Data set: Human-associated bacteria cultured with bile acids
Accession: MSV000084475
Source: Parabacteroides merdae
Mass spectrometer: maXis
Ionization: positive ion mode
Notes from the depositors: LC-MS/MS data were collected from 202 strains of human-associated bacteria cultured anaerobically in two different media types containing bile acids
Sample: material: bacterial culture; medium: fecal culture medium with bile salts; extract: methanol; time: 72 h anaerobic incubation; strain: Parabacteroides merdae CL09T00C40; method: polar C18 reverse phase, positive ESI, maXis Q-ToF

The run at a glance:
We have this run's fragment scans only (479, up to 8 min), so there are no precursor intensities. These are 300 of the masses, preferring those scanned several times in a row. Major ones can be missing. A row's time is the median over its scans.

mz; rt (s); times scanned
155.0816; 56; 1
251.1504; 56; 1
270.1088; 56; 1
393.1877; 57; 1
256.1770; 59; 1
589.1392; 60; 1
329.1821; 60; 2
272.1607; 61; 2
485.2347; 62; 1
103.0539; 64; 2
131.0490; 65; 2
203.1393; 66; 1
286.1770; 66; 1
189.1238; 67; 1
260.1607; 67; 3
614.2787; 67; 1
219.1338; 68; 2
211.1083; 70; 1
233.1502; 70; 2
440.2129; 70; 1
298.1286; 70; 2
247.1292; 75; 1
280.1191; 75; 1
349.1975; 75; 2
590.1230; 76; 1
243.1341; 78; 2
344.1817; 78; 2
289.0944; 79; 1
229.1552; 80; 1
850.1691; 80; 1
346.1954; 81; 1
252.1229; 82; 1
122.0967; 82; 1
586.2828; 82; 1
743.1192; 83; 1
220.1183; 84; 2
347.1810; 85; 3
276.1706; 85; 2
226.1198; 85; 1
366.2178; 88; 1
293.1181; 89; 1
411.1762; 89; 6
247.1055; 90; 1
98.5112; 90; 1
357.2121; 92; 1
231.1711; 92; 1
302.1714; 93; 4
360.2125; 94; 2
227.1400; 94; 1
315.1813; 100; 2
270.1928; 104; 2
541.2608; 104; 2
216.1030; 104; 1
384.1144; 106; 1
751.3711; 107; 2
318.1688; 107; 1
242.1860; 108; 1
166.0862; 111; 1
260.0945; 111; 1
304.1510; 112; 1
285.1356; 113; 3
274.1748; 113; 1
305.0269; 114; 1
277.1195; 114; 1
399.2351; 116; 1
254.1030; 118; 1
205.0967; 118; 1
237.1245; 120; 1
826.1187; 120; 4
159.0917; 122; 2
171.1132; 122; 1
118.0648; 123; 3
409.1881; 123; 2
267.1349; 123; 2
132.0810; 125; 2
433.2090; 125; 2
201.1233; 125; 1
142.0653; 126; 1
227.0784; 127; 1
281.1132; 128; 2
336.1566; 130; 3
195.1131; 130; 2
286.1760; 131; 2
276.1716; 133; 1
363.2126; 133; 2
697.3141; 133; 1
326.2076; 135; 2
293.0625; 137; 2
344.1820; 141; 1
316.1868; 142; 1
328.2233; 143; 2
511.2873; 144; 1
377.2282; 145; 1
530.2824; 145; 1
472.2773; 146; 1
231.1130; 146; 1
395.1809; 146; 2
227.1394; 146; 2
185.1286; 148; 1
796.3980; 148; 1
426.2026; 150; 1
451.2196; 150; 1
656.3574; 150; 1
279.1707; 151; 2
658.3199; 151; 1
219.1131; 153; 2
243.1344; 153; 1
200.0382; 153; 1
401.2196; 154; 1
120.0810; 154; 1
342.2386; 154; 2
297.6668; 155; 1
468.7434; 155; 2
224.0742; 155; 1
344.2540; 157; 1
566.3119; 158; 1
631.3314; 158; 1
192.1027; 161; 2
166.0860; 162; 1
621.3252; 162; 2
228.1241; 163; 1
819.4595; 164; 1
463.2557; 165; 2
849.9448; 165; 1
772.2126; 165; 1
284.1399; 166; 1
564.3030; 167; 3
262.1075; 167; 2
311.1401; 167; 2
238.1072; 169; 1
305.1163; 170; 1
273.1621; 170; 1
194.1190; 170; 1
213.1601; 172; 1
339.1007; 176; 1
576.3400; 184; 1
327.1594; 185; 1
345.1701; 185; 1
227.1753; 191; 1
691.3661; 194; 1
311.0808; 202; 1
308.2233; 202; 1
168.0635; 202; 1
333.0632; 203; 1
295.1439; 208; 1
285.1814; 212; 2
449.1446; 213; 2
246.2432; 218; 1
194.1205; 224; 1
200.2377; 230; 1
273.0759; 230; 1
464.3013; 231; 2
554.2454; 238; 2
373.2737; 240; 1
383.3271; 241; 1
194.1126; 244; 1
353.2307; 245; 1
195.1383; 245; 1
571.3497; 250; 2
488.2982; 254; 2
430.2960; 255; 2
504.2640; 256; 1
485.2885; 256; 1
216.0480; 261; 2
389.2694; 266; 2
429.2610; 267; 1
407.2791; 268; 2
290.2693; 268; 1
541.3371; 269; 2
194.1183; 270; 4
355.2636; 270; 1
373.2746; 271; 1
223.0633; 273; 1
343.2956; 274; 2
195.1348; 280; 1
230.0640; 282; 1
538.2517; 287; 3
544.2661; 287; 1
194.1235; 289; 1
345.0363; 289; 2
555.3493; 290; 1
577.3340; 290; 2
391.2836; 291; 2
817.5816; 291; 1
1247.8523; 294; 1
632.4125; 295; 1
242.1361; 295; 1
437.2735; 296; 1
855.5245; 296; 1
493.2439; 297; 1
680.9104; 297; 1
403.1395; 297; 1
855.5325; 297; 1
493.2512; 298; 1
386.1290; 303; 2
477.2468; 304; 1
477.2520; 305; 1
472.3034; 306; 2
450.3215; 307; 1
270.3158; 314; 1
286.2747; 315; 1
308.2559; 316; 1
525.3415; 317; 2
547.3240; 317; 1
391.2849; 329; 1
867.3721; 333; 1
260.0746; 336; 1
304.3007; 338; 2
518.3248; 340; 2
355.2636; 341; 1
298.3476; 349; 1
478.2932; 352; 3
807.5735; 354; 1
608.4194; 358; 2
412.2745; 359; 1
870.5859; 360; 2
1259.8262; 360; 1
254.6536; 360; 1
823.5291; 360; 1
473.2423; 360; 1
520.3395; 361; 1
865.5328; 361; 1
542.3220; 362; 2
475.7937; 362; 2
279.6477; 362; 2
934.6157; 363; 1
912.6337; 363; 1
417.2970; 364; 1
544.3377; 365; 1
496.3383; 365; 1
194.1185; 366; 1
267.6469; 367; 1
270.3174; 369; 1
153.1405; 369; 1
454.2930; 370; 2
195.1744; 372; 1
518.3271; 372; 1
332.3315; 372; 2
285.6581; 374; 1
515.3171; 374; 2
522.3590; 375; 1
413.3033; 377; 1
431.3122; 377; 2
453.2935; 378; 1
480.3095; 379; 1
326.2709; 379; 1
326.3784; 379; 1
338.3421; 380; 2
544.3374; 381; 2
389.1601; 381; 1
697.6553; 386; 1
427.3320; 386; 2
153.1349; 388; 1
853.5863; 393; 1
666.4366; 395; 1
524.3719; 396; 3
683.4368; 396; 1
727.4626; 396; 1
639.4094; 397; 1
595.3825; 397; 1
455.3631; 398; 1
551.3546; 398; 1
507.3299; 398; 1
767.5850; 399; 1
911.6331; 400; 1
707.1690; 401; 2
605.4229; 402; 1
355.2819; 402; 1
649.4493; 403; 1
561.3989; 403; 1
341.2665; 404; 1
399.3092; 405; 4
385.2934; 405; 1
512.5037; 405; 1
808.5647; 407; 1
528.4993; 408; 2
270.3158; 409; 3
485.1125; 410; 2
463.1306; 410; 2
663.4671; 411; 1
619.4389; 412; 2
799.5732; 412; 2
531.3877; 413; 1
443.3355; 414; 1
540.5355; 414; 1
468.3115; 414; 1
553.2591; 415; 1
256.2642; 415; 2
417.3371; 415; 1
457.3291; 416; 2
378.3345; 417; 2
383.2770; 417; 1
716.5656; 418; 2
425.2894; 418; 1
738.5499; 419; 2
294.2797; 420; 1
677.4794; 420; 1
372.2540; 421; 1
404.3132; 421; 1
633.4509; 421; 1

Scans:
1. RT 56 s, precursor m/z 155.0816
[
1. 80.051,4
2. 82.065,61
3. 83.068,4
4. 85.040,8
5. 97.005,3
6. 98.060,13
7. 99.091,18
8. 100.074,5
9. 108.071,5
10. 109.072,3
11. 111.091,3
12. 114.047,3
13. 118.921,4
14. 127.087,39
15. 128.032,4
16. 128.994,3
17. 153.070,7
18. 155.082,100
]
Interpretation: [M+H]+ of C7H10N2O2; probably Cyclo-prolylglycine, O=C1NCC(=O)N2CCCC12 or a near isomer. (p = 0.78). Class: Carboxylic acids and derivatives.
Peak assignments:
82.065 C5H8N+ loss of C2H3NO2
85.040 C3H5N2O+ loss of C4H6O
98.060 C5H8NO+ loss of C2H3NO
99.091 C5H11N2+ loss of C2O2
111.091 C6H11N2+ loss of CO2
127.087 C6H11N2O+ loss of CO
155.082 C7H11N2O2+ precursor

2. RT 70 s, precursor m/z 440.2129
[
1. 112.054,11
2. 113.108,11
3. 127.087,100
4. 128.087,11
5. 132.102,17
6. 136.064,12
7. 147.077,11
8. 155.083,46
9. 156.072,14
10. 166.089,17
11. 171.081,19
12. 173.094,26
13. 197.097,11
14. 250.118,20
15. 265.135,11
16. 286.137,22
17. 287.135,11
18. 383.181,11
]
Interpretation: [M+H]+ of C19H29N5O7; a weak lead is NCC(=O)N1CCCC1C(=O)N1CC(O)CC1C(=O)NCC(=O)N1CCCC1C(=O)O or something close to it. This scan alone may not settle the call. (p = 0.57).
Peak assignments:
113.108 C6H13N2+
127.087 C6H11N2O+
132.102 C6H14NO2+
147.077 C5H11N2O3+
171.081 C12H11O+
173.094 C10H11N3+•
250.118 C12H16N3O3+
286.137 C7H20N5O7+
287.135 C11H19N4O5+
383.181 C18H27N2O7+ loss of CH3N3

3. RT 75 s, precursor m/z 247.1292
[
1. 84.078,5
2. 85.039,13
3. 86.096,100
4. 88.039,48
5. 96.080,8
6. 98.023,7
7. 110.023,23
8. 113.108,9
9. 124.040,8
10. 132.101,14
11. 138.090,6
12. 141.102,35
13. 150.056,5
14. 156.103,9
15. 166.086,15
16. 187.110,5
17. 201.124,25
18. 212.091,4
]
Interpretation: Formula C10H18N2O5, ion [M+H]+. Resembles aspartylleucine (CC(C)CC(NC(=O)C(N)CC(=O)O)C(=O)O) but not peak for peak; possibly an isomer.
Peak assignments:
85.039 C3H5N2O+
86.096 C5H12N+
88.039 C3H6NO2+
98.023 C4H4NO2+
110.023 C5H4NO2+
113.108 C6H13N2+
132.101 C6H14NO2+
141.102 C7H13N2O+
156.103 C8H14NO2+ loss of C2H5NO3
166.086 C9H12NO2+
201.124 C9H17N2O3+ loss of CH2O2
212.091 C10H14NO4+ loss of H2O + NH3

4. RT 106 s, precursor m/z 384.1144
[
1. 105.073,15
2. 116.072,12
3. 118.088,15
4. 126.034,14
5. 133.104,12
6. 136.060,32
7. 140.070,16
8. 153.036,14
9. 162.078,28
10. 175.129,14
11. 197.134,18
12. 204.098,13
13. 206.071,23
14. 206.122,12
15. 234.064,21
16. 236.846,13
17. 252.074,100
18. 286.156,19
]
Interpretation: Tentatively S-N6-succinyladenosine, O=C(O)CC(Nc1ncnc2c1ncn2C1OC(CO)C(O)C1O)C(=O)O (C14H17N5O8, [M+H]+). (p = 0.63).
Candidates for C14H17N5O8 [M+H]+, with the chance of each:
S-N6-succinyladenosine, O=C(O)CC(Nc1ncnc2c1ncn2C1OC(CO)C(O)C1O)C(=O)O, p=63%
Nc1nc2c(c(=O)[nH]1)n(CC=CC(=O)O)c(=O)n2C1OC(CO)C(O)C1O, p=8%
O=C(O)CN(CC(=O)O)c1ncnc2c1ncn2C1OC(CO)C(O)C1O, p=4%
other, p=25%
Peak assignments:
136.060 C4H10NO4+
140.070 C7H10NO2+
162.078 C7H8N5+
204.098 C7H14N3O4+
206.071 C13H8N3+
234.064 C11H10N2O4+•

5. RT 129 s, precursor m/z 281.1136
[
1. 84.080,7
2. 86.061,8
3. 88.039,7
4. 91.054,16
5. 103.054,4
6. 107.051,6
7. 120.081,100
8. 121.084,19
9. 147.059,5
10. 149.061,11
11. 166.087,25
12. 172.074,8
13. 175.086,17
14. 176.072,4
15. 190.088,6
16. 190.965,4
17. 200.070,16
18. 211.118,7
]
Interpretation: Tentative: Asp-Phe (C13H16N2O5, [M+H]+), NC(CC(=O)O)C(O)=NC(Cc1ccccc1)C(=O)O, or a close isomer.
Peak assignments:
88.039 C3H6NO2+
91.054 C7H7+
103.054 C8H7+
120.081 C8H10N+
166.087 C9H12NO2+
172.074 C11H10NO+
175.086 C10H11N2O+
200.070 C12H10NO2+

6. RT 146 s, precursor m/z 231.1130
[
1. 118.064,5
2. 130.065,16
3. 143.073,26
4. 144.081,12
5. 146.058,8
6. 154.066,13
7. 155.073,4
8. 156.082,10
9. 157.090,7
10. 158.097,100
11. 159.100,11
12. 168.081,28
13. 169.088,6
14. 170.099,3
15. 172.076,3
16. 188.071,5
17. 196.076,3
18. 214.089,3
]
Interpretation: Neutral formula C13H14N2O2 ([M+H]+); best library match Tetrahydroharman-3-carboxylic acid, SMILES CC1NC(C(=O)O)Cc2c1[nH]c1ccccc21. Class: Alkaloids and derivatives > Harmala alkaloids.
Peak assignments:
118.064 C8H8N+
130.065 C9H8N+ indolylmethyl (quinolinium)
143.073 C10H9N+•
144.081 C10H10N+ loss of C3H5NO2
158.097 C11H12N+ loss of C2H3NO2
168.081 C12H10N+ loss of CH5NO2
188.071 C11H10NO2+ loss of C2H5N
196.076 C13H10NO+ loss of H2O + NH3

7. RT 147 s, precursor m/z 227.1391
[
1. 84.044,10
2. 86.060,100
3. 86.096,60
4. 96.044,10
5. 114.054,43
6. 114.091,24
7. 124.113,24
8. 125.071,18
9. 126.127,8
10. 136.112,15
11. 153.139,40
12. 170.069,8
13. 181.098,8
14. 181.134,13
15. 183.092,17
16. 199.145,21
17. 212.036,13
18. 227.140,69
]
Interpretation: Formula C11H18N2O3, ion [M+H]+. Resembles cyclo(L-Leu-L-4-Hyp) (CC(C)CC1NC(=O)C2CC(O)CN2C1=O) but not peak for peak; possibly an isomer. Compound class: Organic acids and derivatives / Carboxylic acids and derivatives.
Peak assignments:
86.060 C4H8NO+
86.096 C5H12N+
114.054 C5H8NO2+
114.091 C6H12NO+
124.113 C8H14N+
136.112 C9H14N+ loss of C2H5NO3
153.139 C9H17N2+ loss of C2H2O3
181.134 C10H17N2O+ loss of CH2O2
199.145 C10H19N2O2+ loss of CO
227.140 C11H19N2O3+ precursor

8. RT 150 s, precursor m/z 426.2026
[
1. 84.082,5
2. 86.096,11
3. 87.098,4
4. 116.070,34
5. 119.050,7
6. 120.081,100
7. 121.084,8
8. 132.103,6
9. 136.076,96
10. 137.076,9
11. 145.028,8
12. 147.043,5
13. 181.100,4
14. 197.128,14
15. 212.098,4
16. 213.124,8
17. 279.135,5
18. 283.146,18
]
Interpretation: [M+H]+ of C23H27N3O5; probably Phe-Tyr-Pro, NC(Cc1ccccc1)C(=O)NC(Cc1ccc(O)cc1)C(=O)N1CCCC1C(=O)O or a near isomer. (p = 0.72). Class: Carboxylic acids and derivatives.
Peak assignments:
86.096 C5H12N+
116.070 C5H10NO2+
120.081 C8H10N+
132.103 C6H14NO2+
136.076 C8H10NO+
145.028 C9H5O2+
147.043 C9H7O2+
181.100 C14H13+
197.128 C10H17N2O2+
213.124 C10H17N2O3+
279.135 C14H19N2O4+
283.146 C22H19+

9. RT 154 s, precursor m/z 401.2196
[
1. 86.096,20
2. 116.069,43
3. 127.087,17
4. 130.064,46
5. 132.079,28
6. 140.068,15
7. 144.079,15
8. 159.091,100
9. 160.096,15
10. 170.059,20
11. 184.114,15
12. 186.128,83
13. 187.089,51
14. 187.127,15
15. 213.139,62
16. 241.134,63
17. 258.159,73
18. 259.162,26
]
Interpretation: [M+H]+ of C21H28N4O4; probably CC(C)C(NC(=O)C(N)Cc1c[nH]c2ccccc12)C(=O)N1CCCC1C(=O)O or a near isomer. (p = 0.72). Class: Carboxylic acids and derivatives.
Peak assignments:
86.096 C5H12N+
127.087 C6H11N2O+
159.091 C10H11N2+
170.059 C9H6N4+•
186.128 C13H16N+
213.139 C14H17N2+
241.134 C15H17N2O+
258.159 C15H20N3O+

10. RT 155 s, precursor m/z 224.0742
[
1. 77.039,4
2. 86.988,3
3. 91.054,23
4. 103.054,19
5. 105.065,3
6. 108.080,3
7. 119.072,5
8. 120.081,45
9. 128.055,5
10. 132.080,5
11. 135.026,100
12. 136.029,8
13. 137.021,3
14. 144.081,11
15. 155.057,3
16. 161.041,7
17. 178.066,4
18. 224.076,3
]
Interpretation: Tentatively 2-benzyl-1,3-thiazolidine-4-carboxylic acid, O=C(O)C1CSC(Cc2ccccc2)N1 (C11H13NO2S, [M+H]+). (p = 0.63). Class: Carboxylic acids and derivatives.
Candidates for C11H13NO2S [M+H]+, with the chance of each:
2-benzyl-1,3-thiazolidine-4-carboxylic acid, O=C(O)C1CSC(Cc2ccccc2)N1, p=63%
2-(4-methylphenyl)-1,3-thiazolidine-4-carboxylic acid, Cc1ccc(C2NC(C(=O)O)CS2)cc1, p=4%
other, p=33%
Peak assignments:
91.054 C7H7+
103.054 C8H7+
120.081 C8H10N+
132.080 C9H10N+ loss of C2H4O2S
135.026 C8H7S+ loss of C3H7NO2
144.081 C10H10N+ loss of CH4O2S
161.041 C10H9S+ loss of CH5NO2
224.076 C11H14NO2S+ precursor

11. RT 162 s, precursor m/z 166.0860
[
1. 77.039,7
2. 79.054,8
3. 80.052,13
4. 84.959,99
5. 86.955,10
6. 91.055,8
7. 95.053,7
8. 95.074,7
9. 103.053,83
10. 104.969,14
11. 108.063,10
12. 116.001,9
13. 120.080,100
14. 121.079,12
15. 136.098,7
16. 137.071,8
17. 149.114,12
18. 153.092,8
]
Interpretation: [M+H]+ of C9H11NO2; a weak lead is Phenylalanine, NC(Cc1ccccc1)C(=O)O or something close to it. (p = 0.68).
Candidates for C9H11NO2 [M+H]+, with the chance of each:
Phenylalanine, NC(Cc1ccccc1)C(=O)O, p=42%
other, p=58%
Peak assignments:
77.039 C6H5+ loss of C3H7NO2
79.054 C6H7+ loss of C3H5NO2
91.055 C7H7+ loss of C2H5NO2
103.053 C8H7+ loss of CH5NO2
120.080 C8H10N+ loss of CH2O2

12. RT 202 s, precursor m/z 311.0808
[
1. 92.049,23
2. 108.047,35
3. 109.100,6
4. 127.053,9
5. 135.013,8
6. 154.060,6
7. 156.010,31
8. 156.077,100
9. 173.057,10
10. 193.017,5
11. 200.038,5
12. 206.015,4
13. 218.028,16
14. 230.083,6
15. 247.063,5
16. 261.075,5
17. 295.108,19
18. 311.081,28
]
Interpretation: C12H14N4O4S, [M+H]+: Sulfadimethoxine or an isomer (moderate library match). COc1cc(NS(=O)(=O)c2ccc(N)cc2)nc(OC)n1 Ambiguous: Sulfadoxine (COc1ncnc(NS(=O)(=O)c2ccc(N)cc2)c1OC) fits too.
Peak assignments:
92.049 C6H6N+
154.060 C6H8N3O2+
156.010 C6H6NO2S+
156.077 C6H10N3O2+
218.028 C11H8NO2S+ loss of CH7N3O2
311.081 C12H15N4O4S+ precursor

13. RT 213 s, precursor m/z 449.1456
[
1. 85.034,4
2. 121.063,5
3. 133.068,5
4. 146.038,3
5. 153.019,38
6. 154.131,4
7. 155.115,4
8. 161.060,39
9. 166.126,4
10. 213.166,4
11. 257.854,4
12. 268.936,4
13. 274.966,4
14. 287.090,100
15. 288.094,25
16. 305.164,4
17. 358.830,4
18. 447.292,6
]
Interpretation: [M+H]+ of C22H24O10; a weak lead is Isosakuranin, COc1ccc(C2CC(=O)c3c(O)cc(OC4OC(CO)C(O)C(O)C4O)cc3O2)cc1 or something close to it. (p = 0.64).
Candidates for C22H24O10 [M+H]+, with the chance of each:
Isosakuranin, COc1ccc(C2CC(=O)c3c(O)cc(OC4OC(CO)C(O)C(O)C4O)cc3O2)cc1, p=23%
other, p=77%
Peak assignments:
161.060 C10H9O2+
287.090 C16H15O5+

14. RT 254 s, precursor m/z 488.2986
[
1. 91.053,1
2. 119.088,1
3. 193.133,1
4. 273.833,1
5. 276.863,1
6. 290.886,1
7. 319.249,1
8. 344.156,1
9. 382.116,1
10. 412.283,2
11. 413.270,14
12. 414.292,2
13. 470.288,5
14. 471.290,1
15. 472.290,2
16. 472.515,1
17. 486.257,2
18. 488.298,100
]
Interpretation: [M+Na]+ of C26H43NO6; probably glycocholic acid, CC(CCC(=O)NCC(=O)O)C1CCC2C3C(O)CC4CC(O)CCC4(C)C3CC(O)C12C or a near isomer. (p = 0.74). Class: Steroids and steroid derivatives.
Peak assignments:
91.053 C7H7+
413.270 C26H37O4+
470.288 C26H41NNaO5+ loss of H2O
488.298 C26H43NNaO6+ precursor

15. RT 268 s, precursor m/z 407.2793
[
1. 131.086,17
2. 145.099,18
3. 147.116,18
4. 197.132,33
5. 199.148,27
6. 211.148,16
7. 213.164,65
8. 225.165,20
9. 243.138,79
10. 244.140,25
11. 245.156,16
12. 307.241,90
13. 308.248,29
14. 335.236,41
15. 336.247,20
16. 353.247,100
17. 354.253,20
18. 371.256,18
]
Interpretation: C24H38O5, [M+H]+: 3-alpha-7-beta-12-keto or an isomer (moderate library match). CC(CCC(=O)O)C1CCC2C3C(O)CC4CC(O)CCC4(C)C3CC(=O)C12C. Class: Lipids and lipid-like molecules > Steroids and steroid derivatives.
Peak assignments:
131.086 C10H11+
147.116 C11H15+
197.132 C15H17+
199.148 C15H19+
211.148 C16H19+
213.164 C16H21+
307.241 C23H31+
335.236 C24H31O+
353.247 C24H33O2+ loss of 3 H2O
371.256 C24H35O3+ loss of 2 H2O

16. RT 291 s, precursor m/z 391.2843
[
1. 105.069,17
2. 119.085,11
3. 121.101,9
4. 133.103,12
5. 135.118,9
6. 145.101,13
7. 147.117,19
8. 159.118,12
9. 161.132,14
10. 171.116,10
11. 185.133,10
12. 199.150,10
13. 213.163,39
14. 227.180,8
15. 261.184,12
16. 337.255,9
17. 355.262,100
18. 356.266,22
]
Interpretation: [M+H-H2O]+ of cholic acid (C24H40O5); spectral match. CC(CCC(=O)O)C1CCC2C3C(O)CC4CC(O)CCC4(C)C3CC(O)C12C The isomer CC(CCC(=O)O)C1CCC2(O)C3C(O)CC4CC(O)CCC4(C)C3CCC12C fits about as well.
Peak assignments:
105.069 C8H9+
119.085 C9H11+
121.101 C9H13+
135.118 C10H15+
145.101 C11H13+
147.117 C11H15+
161.132 C12H17+
171.116 C13H15+
185.133 C14H17+
213.163 C16H21+
227.180 C17H23+
261.184 C17H25O2+
355.262 C24H35O2+ loss of 2 H2O

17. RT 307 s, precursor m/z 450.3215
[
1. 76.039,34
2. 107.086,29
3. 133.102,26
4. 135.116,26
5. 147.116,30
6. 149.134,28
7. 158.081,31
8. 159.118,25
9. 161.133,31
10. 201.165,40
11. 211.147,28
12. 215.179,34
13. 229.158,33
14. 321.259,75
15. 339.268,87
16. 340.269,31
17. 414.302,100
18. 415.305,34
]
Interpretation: Likely Glycoursodeoxycholic acid, CC(CCC(=O)NCC(=O)O)C1CCC2C3C(O)CC4CC(O)CCC4(C)C3CCC12C (C26H43NO5, [M+H]+). (p = 0.81). Class: Steroids and steroid derivatives.
Candidates for C26H43NO5 [M+H]+, with the chance of each:
Glycoursodeoxycholic acid, CC(CCC(=O)NCC(=O)O)C1CCC2C3C(O)CC4CC(O)CCC4(C)C3CCC12C, p=81%
glycodeoxycholic acid, CC(CCC(=O)NCC(=O)O)C1CCC2C3CCC4CC(O)CCC4(C)C3CC(O)C12C, p=3%
other, p=16%
Peak assignments:
76.039 C2H6NO2+
107.086 C8H11+
133.102 C10H13+
135.116 C10H15+
147.116 C11H15+
158.081 C7H12NO3+ (*C(C)CCC(=O)NCC(=O)O)
161.133 C12H17+
201.165 C15H21+
211.147 C16H19+
215.179 C16H23+
229.158 C16H21O+
339.268 C24H35O+
414.302 C26H40NO3+ loss of 2 H2O

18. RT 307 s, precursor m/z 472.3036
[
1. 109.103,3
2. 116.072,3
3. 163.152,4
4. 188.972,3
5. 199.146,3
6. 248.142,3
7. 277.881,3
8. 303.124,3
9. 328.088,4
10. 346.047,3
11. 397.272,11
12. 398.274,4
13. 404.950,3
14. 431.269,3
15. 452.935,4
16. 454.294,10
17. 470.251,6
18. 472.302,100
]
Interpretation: Comes out with scan 17, and together they fit one molecule, C26H43NO5, as [M+H]+ there and [M+Na]+ here. Without that clue: [M+Na]+ of C26H43NO5; a weak lead is glycodeoxycholic acid, CC(CCC(=O)NCC(=O)O)C1CCC2C3CCC4CC(O)CCC4(C)C3CC(O)C12C or something close to it.

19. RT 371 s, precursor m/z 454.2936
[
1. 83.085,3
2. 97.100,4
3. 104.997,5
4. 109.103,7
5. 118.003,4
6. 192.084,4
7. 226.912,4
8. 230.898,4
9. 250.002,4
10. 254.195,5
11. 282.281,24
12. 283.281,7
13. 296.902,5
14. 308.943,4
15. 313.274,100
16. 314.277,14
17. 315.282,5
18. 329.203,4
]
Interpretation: lysophosphatidylethanolamine; LPE 16:0; C21H44NO7P; [M+H]+.
Peak assignments:
97.100 C7H13+
313.274 C19H37O3+

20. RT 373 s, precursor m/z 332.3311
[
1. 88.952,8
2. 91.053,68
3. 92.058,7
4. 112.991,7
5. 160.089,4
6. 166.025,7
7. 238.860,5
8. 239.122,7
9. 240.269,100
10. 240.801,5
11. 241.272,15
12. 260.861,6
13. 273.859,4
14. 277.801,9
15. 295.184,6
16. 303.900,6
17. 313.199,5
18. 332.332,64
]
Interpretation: [M]+ of C23H42N; probably Benzyl-dimethyl-tetradecylammonium, CCCCCCCCCCCCCC[N+](C)(C)Cc1ccccc1 or a near isomer. (p = 0.83). Class: Benzene and substituted derivatives. This scan alone may not settle the call.
Candidates for C23H42N [M]+, with the chance of each:
Benzyl-dimethyl-tetradecylammonium, CCCCCCCCCCCCCC[N+](C)(C)Cc1ccccc1, p=35%
benzyl-dodecyl-methyl-propylazanium, CCCCCCCCCCCC[N+](C)(CCC)Cc1ccccc1, p=3%
other, p=62%
Peak assignments:
91.053 C7H7+
240.269 C16H34N+ loss of C7H8

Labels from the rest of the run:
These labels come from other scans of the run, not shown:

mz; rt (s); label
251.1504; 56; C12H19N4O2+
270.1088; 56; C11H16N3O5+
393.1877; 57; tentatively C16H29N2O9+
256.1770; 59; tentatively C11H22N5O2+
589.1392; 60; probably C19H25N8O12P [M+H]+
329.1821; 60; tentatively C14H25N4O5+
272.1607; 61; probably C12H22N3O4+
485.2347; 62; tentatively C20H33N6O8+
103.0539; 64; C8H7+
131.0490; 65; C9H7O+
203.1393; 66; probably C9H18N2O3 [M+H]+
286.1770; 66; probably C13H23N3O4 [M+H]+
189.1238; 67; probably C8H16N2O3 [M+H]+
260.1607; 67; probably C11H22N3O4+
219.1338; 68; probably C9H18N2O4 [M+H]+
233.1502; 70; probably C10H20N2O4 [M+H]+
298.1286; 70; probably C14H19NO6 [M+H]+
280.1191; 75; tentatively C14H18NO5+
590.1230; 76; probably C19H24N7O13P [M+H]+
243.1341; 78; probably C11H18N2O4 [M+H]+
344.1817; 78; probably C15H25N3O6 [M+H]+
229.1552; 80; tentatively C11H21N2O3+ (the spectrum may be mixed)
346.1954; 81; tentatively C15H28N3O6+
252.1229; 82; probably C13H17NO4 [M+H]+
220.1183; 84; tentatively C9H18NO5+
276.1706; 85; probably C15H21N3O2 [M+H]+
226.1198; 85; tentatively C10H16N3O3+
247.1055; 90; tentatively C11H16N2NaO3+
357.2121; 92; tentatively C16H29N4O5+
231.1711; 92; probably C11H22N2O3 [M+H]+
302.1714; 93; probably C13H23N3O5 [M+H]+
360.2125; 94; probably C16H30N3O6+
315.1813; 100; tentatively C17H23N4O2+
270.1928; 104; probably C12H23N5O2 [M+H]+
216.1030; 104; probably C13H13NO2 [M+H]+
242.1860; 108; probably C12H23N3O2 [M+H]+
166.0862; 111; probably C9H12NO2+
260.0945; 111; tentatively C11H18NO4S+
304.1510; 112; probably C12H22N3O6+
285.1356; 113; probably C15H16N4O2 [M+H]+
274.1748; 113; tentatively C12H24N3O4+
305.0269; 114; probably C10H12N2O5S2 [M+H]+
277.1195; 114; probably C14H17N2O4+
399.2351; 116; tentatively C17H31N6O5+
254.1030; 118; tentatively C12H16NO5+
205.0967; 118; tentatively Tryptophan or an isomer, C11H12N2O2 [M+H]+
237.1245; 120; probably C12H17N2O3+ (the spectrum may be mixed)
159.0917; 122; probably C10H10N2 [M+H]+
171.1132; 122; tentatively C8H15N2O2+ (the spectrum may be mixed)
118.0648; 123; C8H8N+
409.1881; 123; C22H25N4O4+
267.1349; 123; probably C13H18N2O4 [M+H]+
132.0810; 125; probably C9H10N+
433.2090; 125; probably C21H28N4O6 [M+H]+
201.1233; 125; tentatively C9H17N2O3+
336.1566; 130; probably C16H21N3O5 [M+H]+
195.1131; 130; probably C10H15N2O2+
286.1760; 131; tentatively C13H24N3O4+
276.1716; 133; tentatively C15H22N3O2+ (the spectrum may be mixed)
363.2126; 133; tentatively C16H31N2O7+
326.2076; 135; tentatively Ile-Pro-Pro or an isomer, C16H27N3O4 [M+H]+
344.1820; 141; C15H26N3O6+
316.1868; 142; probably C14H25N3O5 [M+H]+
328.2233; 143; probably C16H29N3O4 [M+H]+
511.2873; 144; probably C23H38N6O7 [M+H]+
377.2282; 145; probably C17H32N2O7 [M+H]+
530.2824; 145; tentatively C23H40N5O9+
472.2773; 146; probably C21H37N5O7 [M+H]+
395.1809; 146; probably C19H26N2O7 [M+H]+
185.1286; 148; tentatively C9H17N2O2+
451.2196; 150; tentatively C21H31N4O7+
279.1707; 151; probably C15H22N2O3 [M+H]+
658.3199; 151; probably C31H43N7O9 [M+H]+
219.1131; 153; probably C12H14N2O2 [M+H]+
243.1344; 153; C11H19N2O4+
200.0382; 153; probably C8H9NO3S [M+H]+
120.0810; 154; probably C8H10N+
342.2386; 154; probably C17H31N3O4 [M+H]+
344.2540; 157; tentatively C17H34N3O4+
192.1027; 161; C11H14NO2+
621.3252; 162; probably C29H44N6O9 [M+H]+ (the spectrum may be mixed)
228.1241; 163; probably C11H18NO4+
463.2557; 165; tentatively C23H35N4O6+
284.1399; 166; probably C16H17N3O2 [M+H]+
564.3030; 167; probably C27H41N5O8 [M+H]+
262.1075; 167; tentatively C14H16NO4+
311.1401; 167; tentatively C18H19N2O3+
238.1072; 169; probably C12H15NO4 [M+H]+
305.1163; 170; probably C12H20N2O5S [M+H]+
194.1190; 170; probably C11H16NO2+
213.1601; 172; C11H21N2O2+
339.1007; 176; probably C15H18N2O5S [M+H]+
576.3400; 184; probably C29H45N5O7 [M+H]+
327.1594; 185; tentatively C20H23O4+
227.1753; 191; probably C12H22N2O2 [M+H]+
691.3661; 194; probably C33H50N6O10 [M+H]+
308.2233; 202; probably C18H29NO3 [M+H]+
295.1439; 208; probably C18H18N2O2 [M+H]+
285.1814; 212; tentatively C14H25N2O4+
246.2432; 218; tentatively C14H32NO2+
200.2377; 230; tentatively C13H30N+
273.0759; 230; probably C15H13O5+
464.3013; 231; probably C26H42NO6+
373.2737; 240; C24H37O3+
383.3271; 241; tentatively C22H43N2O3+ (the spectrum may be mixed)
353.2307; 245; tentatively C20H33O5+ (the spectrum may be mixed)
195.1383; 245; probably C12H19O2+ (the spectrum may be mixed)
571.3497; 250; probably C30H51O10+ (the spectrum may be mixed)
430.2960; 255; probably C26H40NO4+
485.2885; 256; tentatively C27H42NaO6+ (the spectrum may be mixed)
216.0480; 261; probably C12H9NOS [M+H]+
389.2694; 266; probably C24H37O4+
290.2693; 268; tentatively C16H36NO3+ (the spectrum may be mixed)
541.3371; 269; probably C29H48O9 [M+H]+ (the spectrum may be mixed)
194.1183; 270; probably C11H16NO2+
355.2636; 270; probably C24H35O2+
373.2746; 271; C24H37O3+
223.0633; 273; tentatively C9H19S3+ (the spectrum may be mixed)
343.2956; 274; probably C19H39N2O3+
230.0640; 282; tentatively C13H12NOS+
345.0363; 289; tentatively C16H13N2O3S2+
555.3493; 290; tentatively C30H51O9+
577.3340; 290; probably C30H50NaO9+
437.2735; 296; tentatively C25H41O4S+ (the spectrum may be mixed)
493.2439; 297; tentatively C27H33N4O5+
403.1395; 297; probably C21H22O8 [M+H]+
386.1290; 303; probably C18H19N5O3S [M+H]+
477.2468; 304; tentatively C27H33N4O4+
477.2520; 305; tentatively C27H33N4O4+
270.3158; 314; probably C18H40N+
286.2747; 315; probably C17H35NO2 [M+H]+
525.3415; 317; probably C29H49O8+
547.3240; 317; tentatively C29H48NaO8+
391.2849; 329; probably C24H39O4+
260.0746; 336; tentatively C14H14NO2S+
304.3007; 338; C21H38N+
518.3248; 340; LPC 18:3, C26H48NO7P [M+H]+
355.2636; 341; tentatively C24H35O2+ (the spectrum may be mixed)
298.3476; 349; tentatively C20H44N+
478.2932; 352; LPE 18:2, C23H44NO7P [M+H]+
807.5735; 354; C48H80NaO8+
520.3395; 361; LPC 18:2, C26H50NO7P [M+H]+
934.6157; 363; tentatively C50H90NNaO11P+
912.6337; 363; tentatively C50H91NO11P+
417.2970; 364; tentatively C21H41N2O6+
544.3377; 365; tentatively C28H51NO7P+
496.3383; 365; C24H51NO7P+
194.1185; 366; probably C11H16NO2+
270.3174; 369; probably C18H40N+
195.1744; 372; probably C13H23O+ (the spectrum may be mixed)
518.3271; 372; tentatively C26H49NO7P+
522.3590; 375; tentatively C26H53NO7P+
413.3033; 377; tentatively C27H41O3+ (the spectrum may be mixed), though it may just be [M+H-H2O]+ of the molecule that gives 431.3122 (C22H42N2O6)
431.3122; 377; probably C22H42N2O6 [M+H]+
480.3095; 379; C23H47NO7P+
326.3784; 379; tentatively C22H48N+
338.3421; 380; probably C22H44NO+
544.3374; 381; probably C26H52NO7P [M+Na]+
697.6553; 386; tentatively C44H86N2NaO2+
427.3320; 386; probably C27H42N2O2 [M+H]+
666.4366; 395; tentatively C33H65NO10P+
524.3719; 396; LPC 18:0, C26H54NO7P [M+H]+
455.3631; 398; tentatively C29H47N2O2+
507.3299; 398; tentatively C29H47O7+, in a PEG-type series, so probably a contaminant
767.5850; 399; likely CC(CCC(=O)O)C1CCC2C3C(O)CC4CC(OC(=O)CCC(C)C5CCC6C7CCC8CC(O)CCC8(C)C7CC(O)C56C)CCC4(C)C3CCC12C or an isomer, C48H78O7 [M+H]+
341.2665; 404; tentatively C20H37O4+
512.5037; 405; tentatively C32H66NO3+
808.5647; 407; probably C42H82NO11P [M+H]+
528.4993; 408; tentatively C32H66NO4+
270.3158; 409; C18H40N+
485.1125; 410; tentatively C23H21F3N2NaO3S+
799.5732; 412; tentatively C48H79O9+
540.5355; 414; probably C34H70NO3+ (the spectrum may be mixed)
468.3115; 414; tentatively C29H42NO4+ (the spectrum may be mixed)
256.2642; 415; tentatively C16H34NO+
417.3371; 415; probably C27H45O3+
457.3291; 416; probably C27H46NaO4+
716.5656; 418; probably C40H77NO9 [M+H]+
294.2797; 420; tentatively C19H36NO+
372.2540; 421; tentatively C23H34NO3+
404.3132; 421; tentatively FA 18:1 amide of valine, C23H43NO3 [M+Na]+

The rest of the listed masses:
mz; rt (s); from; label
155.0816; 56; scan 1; likely Cyclo-prolylglycine or an isomer, C7H10N2O2 [M+H]+
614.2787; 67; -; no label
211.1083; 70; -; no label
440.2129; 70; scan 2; tentatively NCC(=O)N1CCCC1C(=O)N1CC(O)CC1C(=O)NCC(=O)N1CCCC1C(=O)O or an isomer, C19H29N5O7 [M+H]+
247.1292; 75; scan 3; tentatively aspartylleucine or an isomer, C10H18N2O5 [M+H]+
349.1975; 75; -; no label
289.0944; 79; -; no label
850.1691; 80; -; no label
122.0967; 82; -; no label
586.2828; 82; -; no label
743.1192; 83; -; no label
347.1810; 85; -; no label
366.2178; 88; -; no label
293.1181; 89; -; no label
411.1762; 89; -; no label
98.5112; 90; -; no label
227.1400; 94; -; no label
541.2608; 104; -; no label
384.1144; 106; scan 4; tentatively S-N6-succinyladenosine, C14H17N5O8 [M+H]+
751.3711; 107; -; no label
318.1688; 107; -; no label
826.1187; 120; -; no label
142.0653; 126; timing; probably [M+H-NH3]+ of the molecule that gives 159.0917 (C10H10N2)
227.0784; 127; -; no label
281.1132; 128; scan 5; tentatively Asp-Phe or an isomer, C13H16N2O5 [M+H]+
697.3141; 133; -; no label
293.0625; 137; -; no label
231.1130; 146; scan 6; putatively Tetrahydroharman-3-carboxylic acid, C13H14N2O2 [M+H]+
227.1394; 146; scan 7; tentatively cyclo(L-Leu-L-4-Hyp) or an isomer, C11H18N2O3 [M+H]+
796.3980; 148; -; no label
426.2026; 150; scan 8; likely Phe-Tyr-Pro or an isomer, C23H27N3O5 [M+H]+
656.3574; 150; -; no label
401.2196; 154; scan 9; likely CC(C)C(NC(=O)C(N)Cc1c[nH]c2ccccc12)C(=O)N1CCCC1C(=O)O or an isomer, C21H28N4O4 [M+H]+
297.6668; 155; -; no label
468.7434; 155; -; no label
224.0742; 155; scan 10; tentatively 2-benzyl-1,3-thiazolidine-4-carboxylic acid, C11H13NO2S [M+H]+
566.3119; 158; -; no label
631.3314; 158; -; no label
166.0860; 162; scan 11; tentatively Phenylalanine or an isomer, C9H11NO2 [M+H]+
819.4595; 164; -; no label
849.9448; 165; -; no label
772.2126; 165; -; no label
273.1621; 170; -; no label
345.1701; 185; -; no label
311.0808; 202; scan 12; tentatively Sulfadimethoxine or an isomer, C12H14N4O4S [M+H]+, often an added standard
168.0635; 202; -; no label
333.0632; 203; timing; probably [M+Na]+ of the molecule that gives 311.0808 (tentatively Sulfadimethoxine or an isomer), often an added standard
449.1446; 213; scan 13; tentatively Isosakuranin or an isomer, C22H24O10 [M+H]+
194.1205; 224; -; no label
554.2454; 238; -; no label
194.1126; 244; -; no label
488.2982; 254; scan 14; likely glycocholic acid or an isomer, C26H43NO6 [M+Na]+
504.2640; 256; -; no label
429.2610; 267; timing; probably [M+Na]+ of the molecule that gives 407.2791 (tentatively 3-alpha-7-beta-12-keto or an isomer)
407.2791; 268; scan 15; tentatively 3-alpha-7-beta-12-keto or an isomer, C24H38O5 [M+H]+
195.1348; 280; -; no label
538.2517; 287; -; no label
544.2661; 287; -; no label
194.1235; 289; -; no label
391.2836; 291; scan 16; putatively cholic acid or an isomer, C24H40O5 [M+H-H2O]+
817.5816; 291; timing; probably [2M+H]+ of the molecule that gives 391.2836 (putatively cholic acid or an isomer)
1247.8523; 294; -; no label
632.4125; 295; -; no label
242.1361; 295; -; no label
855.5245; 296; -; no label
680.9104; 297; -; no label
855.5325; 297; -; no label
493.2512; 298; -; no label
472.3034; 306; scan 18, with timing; tentatively glycodeoxycholic acid or an isomer, C26H43NO5 [M+Na]+, though it may just be [M+Na]+ of the molecule that gives 450.3215 (likely Glycoursodeoxycholic acid)
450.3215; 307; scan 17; likely Glycoursodeoxycholic acid, C26H43NO5 [M+H]+
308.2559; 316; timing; probably [M+Na]+ of the molecule that gives 286.2747 (C17H35NO2)
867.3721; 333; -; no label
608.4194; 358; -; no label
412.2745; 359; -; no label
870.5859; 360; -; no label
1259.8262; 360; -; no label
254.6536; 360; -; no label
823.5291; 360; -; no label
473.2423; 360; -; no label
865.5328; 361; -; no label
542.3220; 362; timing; probably [M+Na]+ of the molecule that gives 520.3395 (LPC 18:2)
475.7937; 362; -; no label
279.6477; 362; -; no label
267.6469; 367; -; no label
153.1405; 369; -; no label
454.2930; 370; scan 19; LPE 16:0, C21H44NO7P [M+H]+
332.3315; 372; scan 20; likely Benzyl-dimethyl-tetradecylammonium or an isomer, C23H42N [M]+, usually a lab contaminant
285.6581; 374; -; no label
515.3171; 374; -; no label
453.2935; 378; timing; probably [M+Na]+ of the molecule that gives 431.3122 (C22H42N2O6)
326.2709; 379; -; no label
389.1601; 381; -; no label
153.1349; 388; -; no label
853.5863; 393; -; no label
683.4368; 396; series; likely a PEG-type polymer or detergent, one of a series 44.026 Da apart in neutral mass
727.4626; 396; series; likely a PEG-type polymer or detergent, one of a series 44.026 Da apart in neutral mass
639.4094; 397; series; likely a PEG-type polymer or detergent, one of a series 44.026 Da apart in neutral mass
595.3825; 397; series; likely a PEG-type polymer or detergent, one of a series 44.026 Da apart in neutral mass
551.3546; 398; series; likely a PEG-type polymer or detergent, one of a series 44.026 Da apart in neutral mass
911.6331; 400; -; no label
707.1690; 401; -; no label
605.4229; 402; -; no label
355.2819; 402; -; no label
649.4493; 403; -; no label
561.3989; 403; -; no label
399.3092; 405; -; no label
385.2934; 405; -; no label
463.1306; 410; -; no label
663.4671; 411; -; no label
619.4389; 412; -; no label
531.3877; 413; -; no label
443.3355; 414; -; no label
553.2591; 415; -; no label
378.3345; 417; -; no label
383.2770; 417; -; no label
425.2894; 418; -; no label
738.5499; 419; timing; probably [M+Na]+ of the molecule that gives 716.5656 (C40H77NO9)
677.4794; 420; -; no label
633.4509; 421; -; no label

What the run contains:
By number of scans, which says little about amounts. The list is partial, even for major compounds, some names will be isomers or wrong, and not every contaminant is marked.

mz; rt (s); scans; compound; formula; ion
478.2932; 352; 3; LPE 18:2; C23H44NO7P; [M+H]+
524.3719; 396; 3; LPC 18:0; C26H54NO7P; [M+H]+
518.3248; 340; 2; LPC 18:3; C26H48NO7P; [M+H]+
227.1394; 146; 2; tentatively cyclo(L-Leu-L-4-Hyp) or an isomer; C11H18N2O3; [M+H]+
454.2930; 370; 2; LPE 16:0; C21H44NO7P; [M+H]+
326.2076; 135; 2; tentatively Ile-Pro-Pro or an isomer; C16H27N3O4; [M+H]+
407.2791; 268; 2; tentatively 3-alpha-7-beta-12-keto or an isomer; C24H38O5; [M+H]+
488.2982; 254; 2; likely glycocholic acid or an isomer; C26H43NO6; [M+Na]+
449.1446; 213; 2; tentatively Isosakuranin or an isomer; C22H24O10; [M+H]+
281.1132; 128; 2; tentatively Asp-Phe or an isomer; C13H16N2O5; [M+H]+
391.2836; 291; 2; putatively cholic acid or an isomer; C24H40O5; [M+H-H2O]+
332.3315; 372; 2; likely Benzyl-dimethyl-tetradecylammonium or an isomer, usually a lab contaminant; C23H42N; [M]+
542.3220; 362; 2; LPC 18:2; C26H50NO7P; probably [M+Na]+
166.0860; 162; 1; tentatively Phenylalanine or an isomer; C9H11NO2; [M+H]+
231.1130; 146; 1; putatively Tetrahydroharman-3-carboxylic acid; C13H14N2O2; [M+H]+
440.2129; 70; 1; tentatively NCC(=O)N1CCCC1C(=O)N1CC(O)CC1C(=O)NCC(=O)N1CCCC1C(=O)O or an isomer; C19H29N5O7; [M+H]+
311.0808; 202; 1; tentatively Sulfadimethoxine or an isomer, often an added standard; C12H14N4O4S; [M+H]+
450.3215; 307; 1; likely Glycoursodeoxycholic acid; C26H43NO5; [M+H]+
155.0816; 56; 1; likely Cyclo-prolylglycine or an isomer; C7H10N2O2; [M+H]+
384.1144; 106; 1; tentatively S-N6-succinyladenosine; C14H17N5O8; [M+H]+
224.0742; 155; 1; tentatively 2-benzyl-1,3-thiazolidine-4-carboxylic acid; C11H13NO2S; [M+H]+
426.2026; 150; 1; likely Phe-Tyr-Pro or an isomer; C23H27N3O5; [M+H]+
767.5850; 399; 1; likely CC(CCC(=O)O)C1CCC2C3C(O)CC4CC(OC(=O)CCC(C)C5CCC6C7CCC8CC(O)CCC8(C)C7CC(O)C56C)CCC4(C)C3CCC12C or an isomer; C48H78O7; [M+H]+
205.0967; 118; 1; tentatively Tryptophan or an isomer; C11H12N2O2; [M+H]+
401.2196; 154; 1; likely CC(C)C(NC(=O)C(N)Cc1c[nH]c2ccccc12)C(=O)N1CCCC1C(=O)O or an isomer; C21H28N4O4; [M+H]+
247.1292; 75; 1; tentatively aspartylleucine or an isomer; C10H18N2O5; [M+H]+
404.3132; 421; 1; tentatively FA 18:1 amide of valine; C23H43NO3; [M+Na]+